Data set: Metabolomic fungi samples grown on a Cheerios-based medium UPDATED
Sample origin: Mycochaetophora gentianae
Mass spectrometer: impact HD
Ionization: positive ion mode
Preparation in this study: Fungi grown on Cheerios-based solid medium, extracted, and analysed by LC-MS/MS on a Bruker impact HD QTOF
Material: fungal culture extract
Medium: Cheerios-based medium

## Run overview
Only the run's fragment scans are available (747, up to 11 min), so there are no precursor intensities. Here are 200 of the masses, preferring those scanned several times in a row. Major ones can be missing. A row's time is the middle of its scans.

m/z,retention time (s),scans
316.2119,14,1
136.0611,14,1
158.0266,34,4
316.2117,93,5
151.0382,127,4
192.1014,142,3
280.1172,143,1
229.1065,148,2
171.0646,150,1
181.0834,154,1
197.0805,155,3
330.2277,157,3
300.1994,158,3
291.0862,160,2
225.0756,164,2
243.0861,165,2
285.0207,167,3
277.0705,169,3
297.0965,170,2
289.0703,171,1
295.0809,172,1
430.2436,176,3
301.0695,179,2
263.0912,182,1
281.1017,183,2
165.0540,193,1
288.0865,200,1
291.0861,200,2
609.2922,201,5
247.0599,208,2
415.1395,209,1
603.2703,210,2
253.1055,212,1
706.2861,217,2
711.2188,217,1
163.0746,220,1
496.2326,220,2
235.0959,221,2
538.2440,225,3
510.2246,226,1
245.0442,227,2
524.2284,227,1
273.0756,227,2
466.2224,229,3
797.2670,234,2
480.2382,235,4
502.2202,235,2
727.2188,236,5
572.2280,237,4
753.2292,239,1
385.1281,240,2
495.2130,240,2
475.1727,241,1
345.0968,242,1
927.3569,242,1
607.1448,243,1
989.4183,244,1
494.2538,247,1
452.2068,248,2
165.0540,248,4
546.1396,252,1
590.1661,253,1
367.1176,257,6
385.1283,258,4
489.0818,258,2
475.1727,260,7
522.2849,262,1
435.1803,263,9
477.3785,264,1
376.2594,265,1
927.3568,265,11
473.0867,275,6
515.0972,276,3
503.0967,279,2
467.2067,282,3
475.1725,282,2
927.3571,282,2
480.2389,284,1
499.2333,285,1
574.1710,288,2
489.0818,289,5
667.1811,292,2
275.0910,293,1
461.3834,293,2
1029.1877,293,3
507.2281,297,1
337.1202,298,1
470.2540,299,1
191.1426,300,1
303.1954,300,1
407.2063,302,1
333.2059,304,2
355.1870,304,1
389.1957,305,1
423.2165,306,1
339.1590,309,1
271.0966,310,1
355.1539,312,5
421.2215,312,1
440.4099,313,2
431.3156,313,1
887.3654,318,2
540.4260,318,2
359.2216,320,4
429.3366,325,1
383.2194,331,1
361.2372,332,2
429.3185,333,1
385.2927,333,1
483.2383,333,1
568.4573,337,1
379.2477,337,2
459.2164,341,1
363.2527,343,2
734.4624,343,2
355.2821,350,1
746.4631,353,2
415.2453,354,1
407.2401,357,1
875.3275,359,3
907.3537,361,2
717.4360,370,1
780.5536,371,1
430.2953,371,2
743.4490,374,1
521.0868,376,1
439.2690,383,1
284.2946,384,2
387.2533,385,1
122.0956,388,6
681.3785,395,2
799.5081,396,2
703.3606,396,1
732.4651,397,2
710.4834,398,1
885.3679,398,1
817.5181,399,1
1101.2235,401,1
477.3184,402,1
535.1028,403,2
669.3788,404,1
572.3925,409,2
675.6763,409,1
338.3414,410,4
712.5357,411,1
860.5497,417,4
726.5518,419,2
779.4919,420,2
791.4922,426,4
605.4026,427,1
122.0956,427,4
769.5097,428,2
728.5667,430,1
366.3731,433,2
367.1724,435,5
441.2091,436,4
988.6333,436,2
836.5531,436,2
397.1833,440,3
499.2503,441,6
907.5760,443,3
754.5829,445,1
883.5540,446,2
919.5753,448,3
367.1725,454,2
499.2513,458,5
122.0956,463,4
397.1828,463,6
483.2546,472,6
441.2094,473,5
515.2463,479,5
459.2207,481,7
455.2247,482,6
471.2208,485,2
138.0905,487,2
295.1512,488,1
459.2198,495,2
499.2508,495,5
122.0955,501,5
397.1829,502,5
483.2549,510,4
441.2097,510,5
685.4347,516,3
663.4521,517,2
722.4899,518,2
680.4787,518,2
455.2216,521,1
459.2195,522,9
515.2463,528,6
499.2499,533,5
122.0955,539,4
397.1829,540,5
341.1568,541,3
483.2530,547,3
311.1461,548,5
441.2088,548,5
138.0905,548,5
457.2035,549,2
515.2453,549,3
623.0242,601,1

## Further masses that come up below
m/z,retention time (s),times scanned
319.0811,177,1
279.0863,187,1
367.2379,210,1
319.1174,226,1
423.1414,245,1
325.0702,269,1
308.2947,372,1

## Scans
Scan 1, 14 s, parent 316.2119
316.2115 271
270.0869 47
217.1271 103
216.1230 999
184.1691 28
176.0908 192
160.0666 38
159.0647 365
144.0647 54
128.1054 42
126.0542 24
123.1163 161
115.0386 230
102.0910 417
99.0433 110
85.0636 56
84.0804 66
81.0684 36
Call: [M+H]+ of C16H29NO5; a weak lead is COC(=O)CCC(=O)OCCN1C(C)(C)CC(O)CC1(C)C or something close to it.
Structure candidates for C16H29NO5 [M+H]+, most likely first:
  COC(=O)CCC(=O)OCCN1C(C)(C)CC(O)CC1(C)C: 38%
  C=C(CC(=O)OC)OOCCN1C(C)(C)CC(O)CC1(C)C: 6%
  COC(=O)CCC(=O)OCCN1C(C)(C)CCC(O)C1(C)C: 3%
  other: 53%
Assigned peaks:
  84.0804 = C5H10N+
  85.0636 = C5H9O+
  99.0433 = C5H7O2+
  102.0910 = C5H12NO+
  115.0386 = C5H7O3+
  123.1163 = C9H15+
  144.0647 = C6H10NO3+
  159.0647 = C7H11O4+
  176.0908 = C7H14NO4+
  216.1230 = C10H18NO4+
  316.2115 = C16H30NO5+ precursor

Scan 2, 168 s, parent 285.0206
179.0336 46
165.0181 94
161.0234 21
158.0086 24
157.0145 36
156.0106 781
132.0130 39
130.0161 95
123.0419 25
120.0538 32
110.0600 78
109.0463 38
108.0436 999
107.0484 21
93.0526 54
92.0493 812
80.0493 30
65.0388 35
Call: [M+H]+, C10H9ClN4O2S, Nc1ccc(S(=O)(=O)Nc2ccc(Cl)nn2)cc1, Sulfachloropyridazine [level 2].
Assigned peaks:
  65.0388 = C5H5+
  80.0493 = C5H6N+
  92.0493 = C6H6N+ from *c1ccc(N)cc1
  108.0436 = C6H6NO+
  110.0600 = C6H8NO+
  130.0161 = C4H5ClN3+ from *Nc1ccc(Cl)nn1
  156.0106 = C6H6NO2S+ from *S(=O)(=O)c1ccc(N)cc1

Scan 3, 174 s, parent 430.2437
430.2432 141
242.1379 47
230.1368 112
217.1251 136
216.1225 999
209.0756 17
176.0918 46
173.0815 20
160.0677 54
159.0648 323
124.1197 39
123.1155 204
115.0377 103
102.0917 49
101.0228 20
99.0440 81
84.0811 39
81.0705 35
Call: Likely COC(=O)CCC(=O)OCCN1C(C)(C)CC(OC(=O)CCC(=O)OC)CC1(C)C (C21H35NO8, [M+H]+). Class: Carboxylic acids and derivatives.
Structure candidates for C21H35NO8 [M+H]+, most likely first:
  COC(=O)CCC(=O)OCCN1C(C)(C)CC(OC(=O)CCC(=O)OC)CC1(C)C: 78%
  other: 22%
Assigned peaks:
  99.0440 = C5H7O2+
  102.0917 = C5H12NO+
  115.0377 = C5H7O3+ from *C(=O)CCC(=O)OC
  123.1155 = C9H15+
  159.0648 = C7H11O4+ from *CCOC(=O)CCC(=O)OC
  176.0918 = C7H14NO4+
  216.1225 = C10H18NO4+
  242.1379 = C12H20NO4+
  430.2432 = C21H36NO8+ precursor

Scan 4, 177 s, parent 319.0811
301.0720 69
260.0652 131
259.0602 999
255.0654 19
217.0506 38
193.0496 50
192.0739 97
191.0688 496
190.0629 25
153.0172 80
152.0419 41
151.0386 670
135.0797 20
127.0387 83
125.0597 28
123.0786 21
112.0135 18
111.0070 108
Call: [M+H]+, C16H14O7, Cc1cc(O)cc2c1C(=O)CC(O)(Cc1cc(=O)cc(O)o1)O2, Octoketide 4b [level 2].
Assigned peaks:
  111.0070 = C5H3O3+ from *c1cc(=O)cc(O)o1
  125.0597 = C7H9O2+
  127.0387 = C6H7O3+ from *Cc1cc(=O)cc(O)o1
  151.0386 = C8H7O3+
  153.0172 = C7H5O4+
  191.0688 = C11H11O3+
  193.0496 = C10H9O4+ from *C1(O)CC(=O)c2c(C)cc(O)cc2O1
  259.0602 = C14H11O5+

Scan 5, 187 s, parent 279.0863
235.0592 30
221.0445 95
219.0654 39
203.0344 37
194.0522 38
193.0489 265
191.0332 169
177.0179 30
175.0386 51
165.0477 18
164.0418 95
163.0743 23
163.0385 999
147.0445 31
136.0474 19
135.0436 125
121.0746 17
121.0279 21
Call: [M+H]+ of C14H14O6; a weak lead is Citreoisocoumarin, CC(=O)CC(O)Cc1cc2cc(O)cc(O)c2c(=O)o1 or something close to it.
Structure candidates for C14H14O6 [M+H]+, most likely first:
  Citreoisocoumarin, CC(=O)CC(O)Cc1cc2cc(O)cc(O)c2c(=O)o1: 42%
  other: 58%
Assigned peaks:
  135.0436 = C8H7O2+
  163.0385 = C9H7O3+
  175.0386 = C10H7O3+
  191.0332 = C10H7O4+
  193.0489 = C10H9O4+
  221.0445 = C11H9O5+

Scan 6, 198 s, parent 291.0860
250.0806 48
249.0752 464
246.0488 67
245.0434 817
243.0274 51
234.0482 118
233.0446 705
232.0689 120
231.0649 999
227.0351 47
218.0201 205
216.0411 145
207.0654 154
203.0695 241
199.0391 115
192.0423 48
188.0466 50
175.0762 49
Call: [M+H]+ of C15H14O6. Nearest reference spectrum Fonsecin, c1(OC)cc(O)cc2cc3c(c(O)c12)C(=O)CC(C)(O)O3; the fit is partial, so an isomer is as likely. (Organoheterocyclic compounds / Naphthopyrans).
Assigned peaks:
  199.0391 = C12H7O3+
  203.0695 = C12H11O3+
  207.0654 = C11H11O4+
  216.0411 = C12H8O4+•
  218.0201 = C11H6O5+•
  231.0649 = C13H11O4+
  233.0446 = C12H9O5+
  249.0752 = C13H13O5+

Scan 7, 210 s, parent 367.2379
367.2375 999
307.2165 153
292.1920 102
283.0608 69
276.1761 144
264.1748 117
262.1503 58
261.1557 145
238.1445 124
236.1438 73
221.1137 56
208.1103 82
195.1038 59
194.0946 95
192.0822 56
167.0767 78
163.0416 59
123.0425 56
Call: [M+H]+ of C23H30N2O2; a weak lead is Fumigaclavine C, C=CC(C)(C)c1[nH]c2cccc3c2c1CC1C3C(OC(C)=O)C(C)CN1C or something close to it.

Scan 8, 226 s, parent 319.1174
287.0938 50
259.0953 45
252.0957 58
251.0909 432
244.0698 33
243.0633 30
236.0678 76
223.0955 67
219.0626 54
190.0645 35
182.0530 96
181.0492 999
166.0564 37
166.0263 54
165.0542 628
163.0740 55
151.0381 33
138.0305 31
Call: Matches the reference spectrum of Dechlorogriseofulvin. Formula C17H18O6, ion [M+H]+, structure COC1=CC(=O)CC(C)C12Oc1cc(OC)cc(OC)c1C2=O.
Assigned peaks:
  151.0381 = C8H7O3+
  163.0740 = C10H11O2+
  165.0542 = C9H9O3+
  181.0492 = C9H9O4+
  223.0955 = C12H15O4+
  243.0633 = C14H11O4+
  251.0909 = C13H15O5+
  259.0953 = C15H15O4+

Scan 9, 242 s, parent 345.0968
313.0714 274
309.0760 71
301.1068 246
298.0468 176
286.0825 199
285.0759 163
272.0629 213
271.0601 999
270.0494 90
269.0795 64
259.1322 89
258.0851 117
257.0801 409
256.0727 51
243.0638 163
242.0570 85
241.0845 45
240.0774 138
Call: Level 2: Trypacidin | C18H16O7 | [M+H]+ | COC(=O)C1=CC(=O)C=C(OC)C12Oc1cc(C)cc(OC)c1C2=O.
Assigned peaks:
  240.0774 = C15H12O3+•
  241.0845 = C15H13O3+
  243.0638 = C14H11O4+
  257.0801 = C15H13O4+
  269.0795 = C16H13O4+
  271.0601 = C15H11O5+
  285.0759 = C16H13O5+ from *C1=CC(=O)C=C(OC)C12Oc1cc(C)cc(OC)c1C2=O
  286.0825 = C16H14O5+•
  298.0468 = C16H10O6+•
  301.1068 = C17H17O5+

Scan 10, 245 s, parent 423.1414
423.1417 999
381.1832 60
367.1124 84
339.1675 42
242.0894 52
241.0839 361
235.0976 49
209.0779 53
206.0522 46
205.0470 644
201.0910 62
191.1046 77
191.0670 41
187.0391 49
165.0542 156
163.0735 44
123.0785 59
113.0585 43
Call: [M+Na]+ of C22H24O7; probably Kasanosin C, CC=CC1=CC2=C(CO1)C(=O)C(C)(OC(=O)c1c(C)cc(O)cc1OC)C(O)C2 or a near isomer. Class: Azaphilones.
Structure candidates for C22H24O7 [M+Na]+, most likely first:
  Kasanosin C, CC=CC1=CC2=C(CO1)C(=O)C(C)(OC(=O)c1c(C)cc(O)cc1OC)C(O)C2: 43%
  Comazaphilone G, CC=CC1=CC2=C(CO1)C(=O)C(C)(O)C(OC(=O)c1c(C)cc(O)cc1OC)C2: 11%
  other: 46%
Assigned peaks:
  113.0585 = C6H9O2+
  165.0542 = C9H9O3+
  187.0391 = C11H7O3+
  191.0670 = C9H12NaO3+
  201.0910 = C13H13O2+
  205.0470 = C9H10NaO4+
  209.0779 = C9H14NaO4+
  367.1124 = C19H20NaO6+
  423.1417 = C22H24NaO7+ precursor

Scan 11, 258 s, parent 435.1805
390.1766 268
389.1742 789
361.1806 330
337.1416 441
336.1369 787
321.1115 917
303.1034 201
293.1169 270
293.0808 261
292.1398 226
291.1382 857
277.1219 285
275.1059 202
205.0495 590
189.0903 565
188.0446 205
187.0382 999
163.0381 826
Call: Likely formula C26H26O6 ([M+H]+, ion C26H27O6+).
Assigned peaks:
  163.0381 = C9H7O3+
  187.0382 = C11H7O3+
  189.0903 = C12H13O2+
  205.0495 = C11H9O4+
  275.1059 = C19H15O2+
  277.1219 = C19H17O2+
  291.1382 = C20H19O2+
  293.0808 = C18H13O4+
  293.1169 = C19H17O3+
  321.1115 = C20H17O4+
  337.1416 = C21H21O4+
  389.1742 = C25H25O4+

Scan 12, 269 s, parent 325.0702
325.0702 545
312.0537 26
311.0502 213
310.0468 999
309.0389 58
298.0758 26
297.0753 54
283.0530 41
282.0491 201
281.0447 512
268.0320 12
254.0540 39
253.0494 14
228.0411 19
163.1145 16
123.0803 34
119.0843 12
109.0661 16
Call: Putatively Sterigmatocystin (C18H12O6, [M+H]+): COc1cc2c(c3oc4cccc(O)c4c(=O)c13)C1C=COC1O2.
Assigned peaks:
  253.0494 = C15H9O4+
  281.0447 = C16H9O5+
  297.0753 = C17H13O5+
  309.0389 = C17H9O6+
  310.0468 = C17H10O6+•
  325.0702 = C18H13O6+ precursor

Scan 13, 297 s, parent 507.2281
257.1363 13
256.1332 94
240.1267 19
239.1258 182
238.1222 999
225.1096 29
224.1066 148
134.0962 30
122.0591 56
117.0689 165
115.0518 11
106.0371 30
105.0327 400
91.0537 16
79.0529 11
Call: [M+H]+, C32H30N2O4, O=C(NC(COC(=O)C(Cc1ccccc1)NC(=O)c1ccccc1)Cc1ccccc1)c1ccccc1, Asperphenamate [level 2].
Assigned peaks:
  105.0327 = C7H5O+ benzoyl
  117.0689 = C9H9+
  122.0591 = C7H8NO+ from *NC(=O)c1ccccc1
  134.0962 = C9H12N+
  224.1066 = C15H14NO+ from *C(Cc1ccccc1)NC(=O)c1ccccc1
  238.1222 = C16H16NO+ from *CC(Cc1ccccc1)NC(=O)c1ccccc1
  256.1332 = C16H18NO2+

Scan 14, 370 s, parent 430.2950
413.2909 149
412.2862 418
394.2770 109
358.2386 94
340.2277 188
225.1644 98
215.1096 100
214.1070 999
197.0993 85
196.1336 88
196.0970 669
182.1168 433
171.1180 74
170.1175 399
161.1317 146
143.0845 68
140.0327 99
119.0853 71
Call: C26H39NO4, [M+H]+, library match (level 2). SMILES CCC(C)c1c(O)c(C(=O)C2C3C(C)CC(C)CC3C=CC2C2(C)OC2C)c(O)n1C.
Assigned peaks:
  119.0853 = C9H11+
  143.0845 = C11H11+
  161.1317 = C12H17+
  170.1175 = C9H16NO2+ from *c1c(O)c(C(C)CC)n(C)c1O
  182.1168 = C10H16NO2+
  196.0970 = C10H14NO3+ from *C(=O)c1c(O)c(C(C)CC)n(C)c1O
  214.1070 = C10H16NO4+

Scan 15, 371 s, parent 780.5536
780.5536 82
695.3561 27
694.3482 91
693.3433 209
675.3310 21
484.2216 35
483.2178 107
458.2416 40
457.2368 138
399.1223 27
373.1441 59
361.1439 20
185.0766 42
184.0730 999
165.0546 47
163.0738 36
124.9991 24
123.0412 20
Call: Level 3: PC 36:5 | C44H78NO8P | [M+H]+.
Assigned peaks:
  165.0546 = C9H9O3+
  184.0730 = C5H15NO4P+
  780.5536 = C44H79NO8P+ precursor

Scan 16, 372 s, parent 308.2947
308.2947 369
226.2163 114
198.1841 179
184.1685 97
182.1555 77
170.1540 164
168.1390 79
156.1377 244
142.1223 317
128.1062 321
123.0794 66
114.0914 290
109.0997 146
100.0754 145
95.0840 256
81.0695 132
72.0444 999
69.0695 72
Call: A weak lead: FA 18:2 amide of dimethylamine, C20H37NO, [M+H]+.
Assigned peaks:
  69.0695 = C5H9+
  72.0444 = C3H6NO+
  81.0695 = C6H9+
  100.0754 = C5H10NO+
  114.0914 = C6H12NO+
  128.1062 = C7H14NO+
  142.1223 = C8H16NO+
  156.1377 = C9H18NO+
  170.1540 = C10H20NO+
  184.1685 = C11H22NO+
  198.1841 = C12H24NO+
  226.2163 = C14H28NO+
  308.2947 = C20H38NO+ precursor

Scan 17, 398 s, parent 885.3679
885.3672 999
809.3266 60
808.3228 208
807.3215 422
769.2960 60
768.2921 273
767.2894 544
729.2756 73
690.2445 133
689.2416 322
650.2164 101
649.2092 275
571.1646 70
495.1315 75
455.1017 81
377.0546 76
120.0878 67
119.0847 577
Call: Tentatively CC(C)(c1ccccc1)c1ccc(OP2(=O)OCC3(CO2)COP(=O)(Oc2ccc(C(C)(C)c4ccccc4)cc2C(C)(C)c2ccccc2)OC3)c(C(C)(C)c2ccccc2)c1 (C53H58O8P2, [M+H]+).
Structure candidates for C53H58O8P2 [M+H]+, most likely first:
  CC(C)(c1ccccc1)c1ccc(OP2(=O)OCC3(CO2)COP(=O)(Oc2ccc(C(C)(C)c4ccccc4)cc2C(C)(C)c2ccccc2)OC3)c(C(C)(C)c2ccccc2)c1: 55%
  other: 45%
Assigned peaks:
  119.0847 = C9H11+
  495.1315 = C23H29O8P2+
  650.2164 = C35H40O8P2+•
  807.3215 = C47H53O8P2+
  885.3672 = C53H59O8P2+ precursor

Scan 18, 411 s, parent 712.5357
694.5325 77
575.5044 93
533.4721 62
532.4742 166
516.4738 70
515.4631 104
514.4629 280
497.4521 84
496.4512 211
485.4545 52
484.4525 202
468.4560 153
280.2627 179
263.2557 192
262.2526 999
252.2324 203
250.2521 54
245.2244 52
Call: Probably HexCer 34:3;O3, C40H73NO9, as [M+H]+.
Assigned peaks:
  250.2521 = C17H32N+
  252.2324 = C16H30NO+
  262.2526 = C18H32N+
  280.2627 = C18H34NO+
  468.4560 = C33H58N+
  515.4631 = C31H63O5+
  533.4721 = C38H61O+

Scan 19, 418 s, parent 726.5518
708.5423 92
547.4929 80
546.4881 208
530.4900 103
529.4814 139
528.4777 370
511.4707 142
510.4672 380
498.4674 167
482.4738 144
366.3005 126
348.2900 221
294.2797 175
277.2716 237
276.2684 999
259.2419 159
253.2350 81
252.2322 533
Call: [M+H]+ of HexCer 35:3;O3, C41H75NO9.
Assigned peaks:
  252.2322 = C16H30NO+
  259.2419 = C19H31+
  276.2684 = C19H34N+
  348.2900 = C22H38NO2+
  366.3005 = C22H40NO3+
  498.4674 = C34H60NO+
  528.4777 = C35H62NO2+
  530.4900 = C35H64NO2+
  546.4881 = C35H64NO3+

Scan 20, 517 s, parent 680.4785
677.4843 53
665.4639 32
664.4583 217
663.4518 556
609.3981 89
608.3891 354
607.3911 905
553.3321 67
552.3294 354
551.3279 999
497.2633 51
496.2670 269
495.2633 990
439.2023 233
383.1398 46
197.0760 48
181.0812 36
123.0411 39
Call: Likely Tris(2,4-di-tert-butylphenyl)phosphate, CC(C)(C)c1ccc(OP(=O)(Oc2ccc(C(C)(C)C)cc2C(C)(C)C)Oc2ccc(C(C)(C)C)cc2C(C)(C)C)c(C(C)(C)C)c1 (C42H63O4P, [M+NH4]+). Class: Organic phosphoric acids and derivatives.
Structure candidates for C42H63O4P [M+NH4]+, most likely first:
  Tris(2,4-di-tert-butylphenyl)phosphate, CC(C)(C)c1ccc(OP(=O)(Oc2ccc(C(C)(C)C)cc2C(C)(C)C)Oc2ccc(C(C)(C)C)cc2C(C)(C)C)c(C(C)(C)C)c1: 80%
  other: 20%
Assigned peaks:
  383.1398 = C22H24O4P+
  439.2023 = C26H32O4P+
  495.2633 = C30H40O4P+
  551.3279 = C34H48O4P+
  607.3911 = C38H56O4P+
  663.4518 = C42H64O4P+
  664.4583 = C42H65O4P+•

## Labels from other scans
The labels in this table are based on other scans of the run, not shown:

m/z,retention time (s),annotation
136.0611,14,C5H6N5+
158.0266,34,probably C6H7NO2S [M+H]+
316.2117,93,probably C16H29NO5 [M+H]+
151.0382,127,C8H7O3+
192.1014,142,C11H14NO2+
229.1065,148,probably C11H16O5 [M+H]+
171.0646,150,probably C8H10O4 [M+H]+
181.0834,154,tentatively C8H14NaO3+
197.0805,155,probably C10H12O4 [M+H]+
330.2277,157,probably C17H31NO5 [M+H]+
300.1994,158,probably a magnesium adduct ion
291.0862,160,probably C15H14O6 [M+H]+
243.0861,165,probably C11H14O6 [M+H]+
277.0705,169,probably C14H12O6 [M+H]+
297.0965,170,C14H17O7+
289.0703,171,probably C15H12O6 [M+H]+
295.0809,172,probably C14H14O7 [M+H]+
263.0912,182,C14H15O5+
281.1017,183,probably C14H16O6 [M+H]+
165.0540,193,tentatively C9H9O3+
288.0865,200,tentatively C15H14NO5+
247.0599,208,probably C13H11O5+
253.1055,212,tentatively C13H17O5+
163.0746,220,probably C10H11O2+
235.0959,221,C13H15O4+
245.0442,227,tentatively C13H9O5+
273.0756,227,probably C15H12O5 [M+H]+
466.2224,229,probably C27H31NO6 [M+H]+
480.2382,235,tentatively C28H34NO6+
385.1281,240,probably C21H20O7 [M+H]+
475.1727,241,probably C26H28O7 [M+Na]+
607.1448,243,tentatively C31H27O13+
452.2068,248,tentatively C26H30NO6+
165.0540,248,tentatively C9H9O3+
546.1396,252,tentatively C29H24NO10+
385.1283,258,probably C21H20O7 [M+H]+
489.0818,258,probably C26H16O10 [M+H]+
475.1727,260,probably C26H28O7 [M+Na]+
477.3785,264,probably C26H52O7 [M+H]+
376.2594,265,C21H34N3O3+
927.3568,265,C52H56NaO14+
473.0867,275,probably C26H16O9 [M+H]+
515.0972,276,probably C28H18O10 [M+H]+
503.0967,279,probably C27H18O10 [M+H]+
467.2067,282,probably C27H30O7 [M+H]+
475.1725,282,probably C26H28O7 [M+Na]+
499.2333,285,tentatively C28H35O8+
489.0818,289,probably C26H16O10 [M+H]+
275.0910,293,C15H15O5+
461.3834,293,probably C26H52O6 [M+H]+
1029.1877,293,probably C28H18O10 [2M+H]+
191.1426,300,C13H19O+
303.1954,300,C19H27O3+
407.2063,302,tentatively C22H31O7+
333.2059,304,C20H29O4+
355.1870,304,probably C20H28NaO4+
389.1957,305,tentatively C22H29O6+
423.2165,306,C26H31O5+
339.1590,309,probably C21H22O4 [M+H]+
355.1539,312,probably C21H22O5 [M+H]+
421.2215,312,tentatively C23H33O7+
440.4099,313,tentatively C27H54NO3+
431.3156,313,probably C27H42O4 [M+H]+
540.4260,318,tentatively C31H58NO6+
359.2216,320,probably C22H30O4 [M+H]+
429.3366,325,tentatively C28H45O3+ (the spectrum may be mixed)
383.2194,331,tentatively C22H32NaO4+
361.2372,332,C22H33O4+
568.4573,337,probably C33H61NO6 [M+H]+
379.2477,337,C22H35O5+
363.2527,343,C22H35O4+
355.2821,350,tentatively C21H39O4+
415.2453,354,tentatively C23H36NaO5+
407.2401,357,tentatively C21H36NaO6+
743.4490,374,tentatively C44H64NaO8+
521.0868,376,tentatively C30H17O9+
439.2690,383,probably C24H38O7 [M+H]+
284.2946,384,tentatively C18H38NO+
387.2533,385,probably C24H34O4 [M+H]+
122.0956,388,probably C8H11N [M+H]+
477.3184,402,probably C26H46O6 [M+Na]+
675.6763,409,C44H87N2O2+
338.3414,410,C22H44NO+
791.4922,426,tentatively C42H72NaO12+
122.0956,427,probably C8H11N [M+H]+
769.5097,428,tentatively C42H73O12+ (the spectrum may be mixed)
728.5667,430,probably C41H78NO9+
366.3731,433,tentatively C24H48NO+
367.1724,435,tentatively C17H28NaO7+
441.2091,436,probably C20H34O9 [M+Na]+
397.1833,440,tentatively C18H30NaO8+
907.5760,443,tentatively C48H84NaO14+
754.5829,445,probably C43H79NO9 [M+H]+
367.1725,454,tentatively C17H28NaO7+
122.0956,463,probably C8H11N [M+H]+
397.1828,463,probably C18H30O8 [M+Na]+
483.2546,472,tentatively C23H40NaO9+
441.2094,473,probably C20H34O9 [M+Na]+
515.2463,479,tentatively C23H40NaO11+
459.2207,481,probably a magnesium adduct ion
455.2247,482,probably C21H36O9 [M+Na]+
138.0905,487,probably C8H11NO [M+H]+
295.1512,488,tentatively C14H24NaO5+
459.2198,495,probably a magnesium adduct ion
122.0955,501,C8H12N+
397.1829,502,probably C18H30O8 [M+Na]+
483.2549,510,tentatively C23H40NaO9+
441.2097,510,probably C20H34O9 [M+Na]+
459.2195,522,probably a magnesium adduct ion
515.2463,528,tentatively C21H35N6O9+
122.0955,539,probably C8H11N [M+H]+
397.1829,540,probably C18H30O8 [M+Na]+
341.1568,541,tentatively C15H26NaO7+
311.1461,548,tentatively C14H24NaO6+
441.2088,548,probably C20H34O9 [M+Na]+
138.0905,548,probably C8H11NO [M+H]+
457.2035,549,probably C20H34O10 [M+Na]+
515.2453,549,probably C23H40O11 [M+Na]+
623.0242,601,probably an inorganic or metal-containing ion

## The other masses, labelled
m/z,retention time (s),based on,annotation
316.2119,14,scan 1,"tentatively COC(=O)CCC(=O)OCCN1C(C)(C)CC(O)CC1(C)C or an isomer, C16H29NO5 [M+H]+, usually a lab contaminant"
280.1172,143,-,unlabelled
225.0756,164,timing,probably [M+H-H2O]+ of the molecule that gives 243.0861 (C11H14O6)
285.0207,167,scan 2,"putatively Sulfachloropyridazine, C10H9ClN4O2S [M+H]+, often an added standard"
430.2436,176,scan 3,"likely COC(=O)CCC(=O)OCCN1C(C)(C)CC(OC(=O)CCC(=O)OC)CC1(C)C, C21H35NO8 [M+H]+, usually a lab contaminant"
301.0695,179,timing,probably [M+H-H2O]+ of the molecule that gives 319.0811 (putatively Octoketide 4b)
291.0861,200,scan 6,"tentatively Fonsecin or an isomer, C15H14O6 [M+H]+"
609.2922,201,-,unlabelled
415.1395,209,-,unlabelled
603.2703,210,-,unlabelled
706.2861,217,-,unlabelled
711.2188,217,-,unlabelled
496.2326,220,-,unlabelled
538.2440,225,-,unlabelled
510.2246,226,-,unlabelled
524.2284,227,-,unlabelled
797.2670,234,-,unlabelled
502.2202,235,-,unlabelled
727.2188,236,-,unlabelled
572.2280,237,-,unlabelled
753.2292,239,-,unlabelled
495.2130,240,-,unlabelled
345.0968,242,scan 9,"putatively Trypacidin, C18H16O7 [M+H]+"
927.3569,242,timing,probably [2M+Na]+ of the molecule that gives 475.1727 (C26H28O7)
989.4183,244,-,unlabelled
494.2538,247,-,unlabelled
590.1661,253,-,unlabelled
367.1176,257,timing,probably [M+H-H2O]+ of the molecule that gives 385.1283 (C21H20O7)
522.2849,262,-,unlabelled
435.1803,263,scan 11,probably C26H26O6 [M+H]+
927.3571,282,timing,probably [2M+Na]+ of the molecule that gives 475.1725 (C26H28O7)
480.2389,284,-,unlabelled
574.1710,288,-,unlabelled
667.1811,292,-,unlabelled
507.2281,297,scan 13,"putatively Asperphenamate, C32H30N2O4 [M+H]+"
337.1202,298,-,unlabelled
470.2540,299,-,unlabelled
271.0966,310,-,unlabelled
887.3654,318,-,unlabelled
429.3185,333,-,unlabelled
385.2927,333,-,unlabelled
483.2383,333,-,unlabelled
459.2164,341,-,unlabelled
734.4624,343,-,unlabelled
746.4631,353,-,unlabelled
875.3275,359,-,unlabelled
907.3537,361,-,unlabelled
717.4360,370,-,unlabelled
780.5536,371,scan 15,"PC 36:5, C44H78NO8P [M+H]+"
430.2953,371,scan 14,"putatively CCC(C)c1c(O)c(C(=O)C2C3C(C)CC(C)CC3C=CC2C2(C)OC2C)c(O)n1C, C26H39NO4 [M+H]+"
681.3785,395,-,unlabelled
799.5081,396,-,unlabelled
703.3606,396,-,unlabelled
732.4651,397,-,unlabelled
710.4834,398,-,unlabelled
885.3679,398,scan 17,"tentatively CC(C)(c1ccccc1)c1ccc(OP2(=O)OCC3(CO2)COP(=O)(Oc2ccc(C(C)(C)c4ccccc4)cc2C(C)(C)c2ccccc2)OC3)c(C(C)(C)c2ccccc2)c1, C53H58O8P2 [M+H]+, usually a lab contaminant"
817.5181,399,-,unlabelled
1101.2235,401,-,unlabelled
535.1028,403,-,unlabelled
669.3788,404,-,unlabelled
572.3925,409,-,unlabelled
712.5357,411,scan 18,"likely HexCer 34:3;O3, C40H73NO9 [M+H]+"
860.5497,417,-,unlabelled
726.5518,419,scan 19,"HexCer 35:3;O3, C41H75NO9 [M+H]+"
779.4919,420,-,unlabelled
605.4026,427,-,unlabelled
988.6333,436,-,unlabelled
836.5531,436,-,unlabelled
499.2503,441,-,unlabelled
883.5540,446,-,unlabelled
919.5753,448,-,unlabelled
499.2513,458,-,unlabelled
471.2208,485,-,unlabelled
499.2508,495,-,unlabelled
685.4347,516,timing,"probably [M+Na]+ of the molecule that gives 680.4787 (likely Tris(2,4-di-tert-butylphenyl)phosphate), usually a lab contaminant"
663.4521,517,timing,"probably [M+H]+ of the molecule that gives 680.4787 (likely Tris(2,4-di-tert-butylphenyl)phosphate), usually a lab contaminant"
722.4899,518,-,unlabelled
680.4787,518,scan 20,"likely Tris(2,4-di-tert-butylphenyl)phosphate, C42H63O4P [M+NH4]+, usually a lab contaminant"
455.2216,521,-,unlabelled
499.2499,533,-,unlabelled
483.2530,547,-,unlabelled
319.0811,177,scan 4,"putatively Octoketide 4b, C16H14O7 [M+H]+"
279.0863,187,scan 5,"tentatively Citreoisocoumarin or an isomer, C14H14O6 [M+H]+"
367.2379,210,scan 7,"tentatively Fumigaclavine C or an isomer, C23H30N2O2 [M+H]+"
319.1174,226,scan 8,"putatively Dechlorogriseofulvin, C17H18O6 [M+H]+"
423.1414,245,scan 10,"likely Kasanosin C or an isomer, C22H24O7 [M+Na]+"
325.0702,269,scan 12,"putatively Sterigmatocystin, C18H12O6 [M+H]+"
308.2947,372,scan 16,"tentatively FA 18:2 amide of dimethylamine, C20H37NO [M+H]+"

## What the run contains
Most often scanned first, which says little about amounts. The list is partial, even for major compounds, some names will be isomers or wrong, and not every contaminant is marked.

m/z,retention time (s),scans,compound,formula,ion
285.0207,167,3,"putatively Sulfachloropyridazine, often an added standard",C10H9ClN4O2S,[M+H]+
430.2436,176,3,"likely COC(=O)CCC(=O)OCCN1C(C)(C)CC(OC(=O)CCC(=O)OC)CC1(C)C, usually a lab contaminant",C21H35NO8,[M+H]+
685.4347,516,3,"likely Tris(2,4-di-tert-butylphenyl)phosphate, usually a lab contaminant",C42H63O4P,probably [M+Na]+
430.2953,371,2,putatively CCC(C)c1c(O)c(C(=O)C2C3C(C)CC(C)CC3C=CC2C2(C)OC2C)c(O)n1C,C26H39NO4,[M+H]+
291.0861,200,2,tentatively Fonsecin or an isomer,C15H14O6,[M+H]+
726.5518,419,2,HexCer 35:3;O3,C41H75NO9,[M+H]+
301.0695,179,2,putatively Octoketide 4b,C16H14O7,probably [M+H-H2O]+
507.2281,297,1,putatively Asperphenamate,C32H30N2O4,[M+H]+
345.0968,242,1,putatively Trypacidin,C18H16O7,[M+H]+
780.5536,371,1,PC 36:5,C44H78NO8P,[M+H]+
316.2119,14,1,"tentatively COC(=O)CCC(=O)OCCN1C(C)(C)CC(O)CC1(C)C or an isomer, usually a lab contaminant",C16H29NO5,[M+H]+
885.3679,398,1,"tentatively CC(C)(c1ccccc1)c1ccc(OP2(=O)OCC3(CO2)COP(=O)(Oc2ccc(C(C)(C)c4ccccc4)cc2C(C)(C)c2ccccc2)OC3)c(C(C)(C)c2ccccc2)c1, usually a lab contaminant",C53H58O8P2,[M+H]+
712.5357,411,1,likely HexCer 34:3;O3,C40H73NO9,[M+H]+
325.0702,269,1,putatively Sterigmatocystin,C18H12O6,[M+H]+
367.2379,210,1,tentatively Fumigaclavine C or an isomer,C23H30N2O2,[M+H]+
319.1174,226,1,putatively Dechlorogriseofulvin,C17H18O6,[M+H]+
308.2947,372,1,tentatively FA 18:2 amide of dimethylamine,C20H37NO,[M+H]+
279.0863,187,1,tentatively Citreoisocoumarin or an isomer,C14H14O6,[M+H]+
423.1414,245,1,likely Kasanosin C or an isomer,C22H24O7,[M+Na]+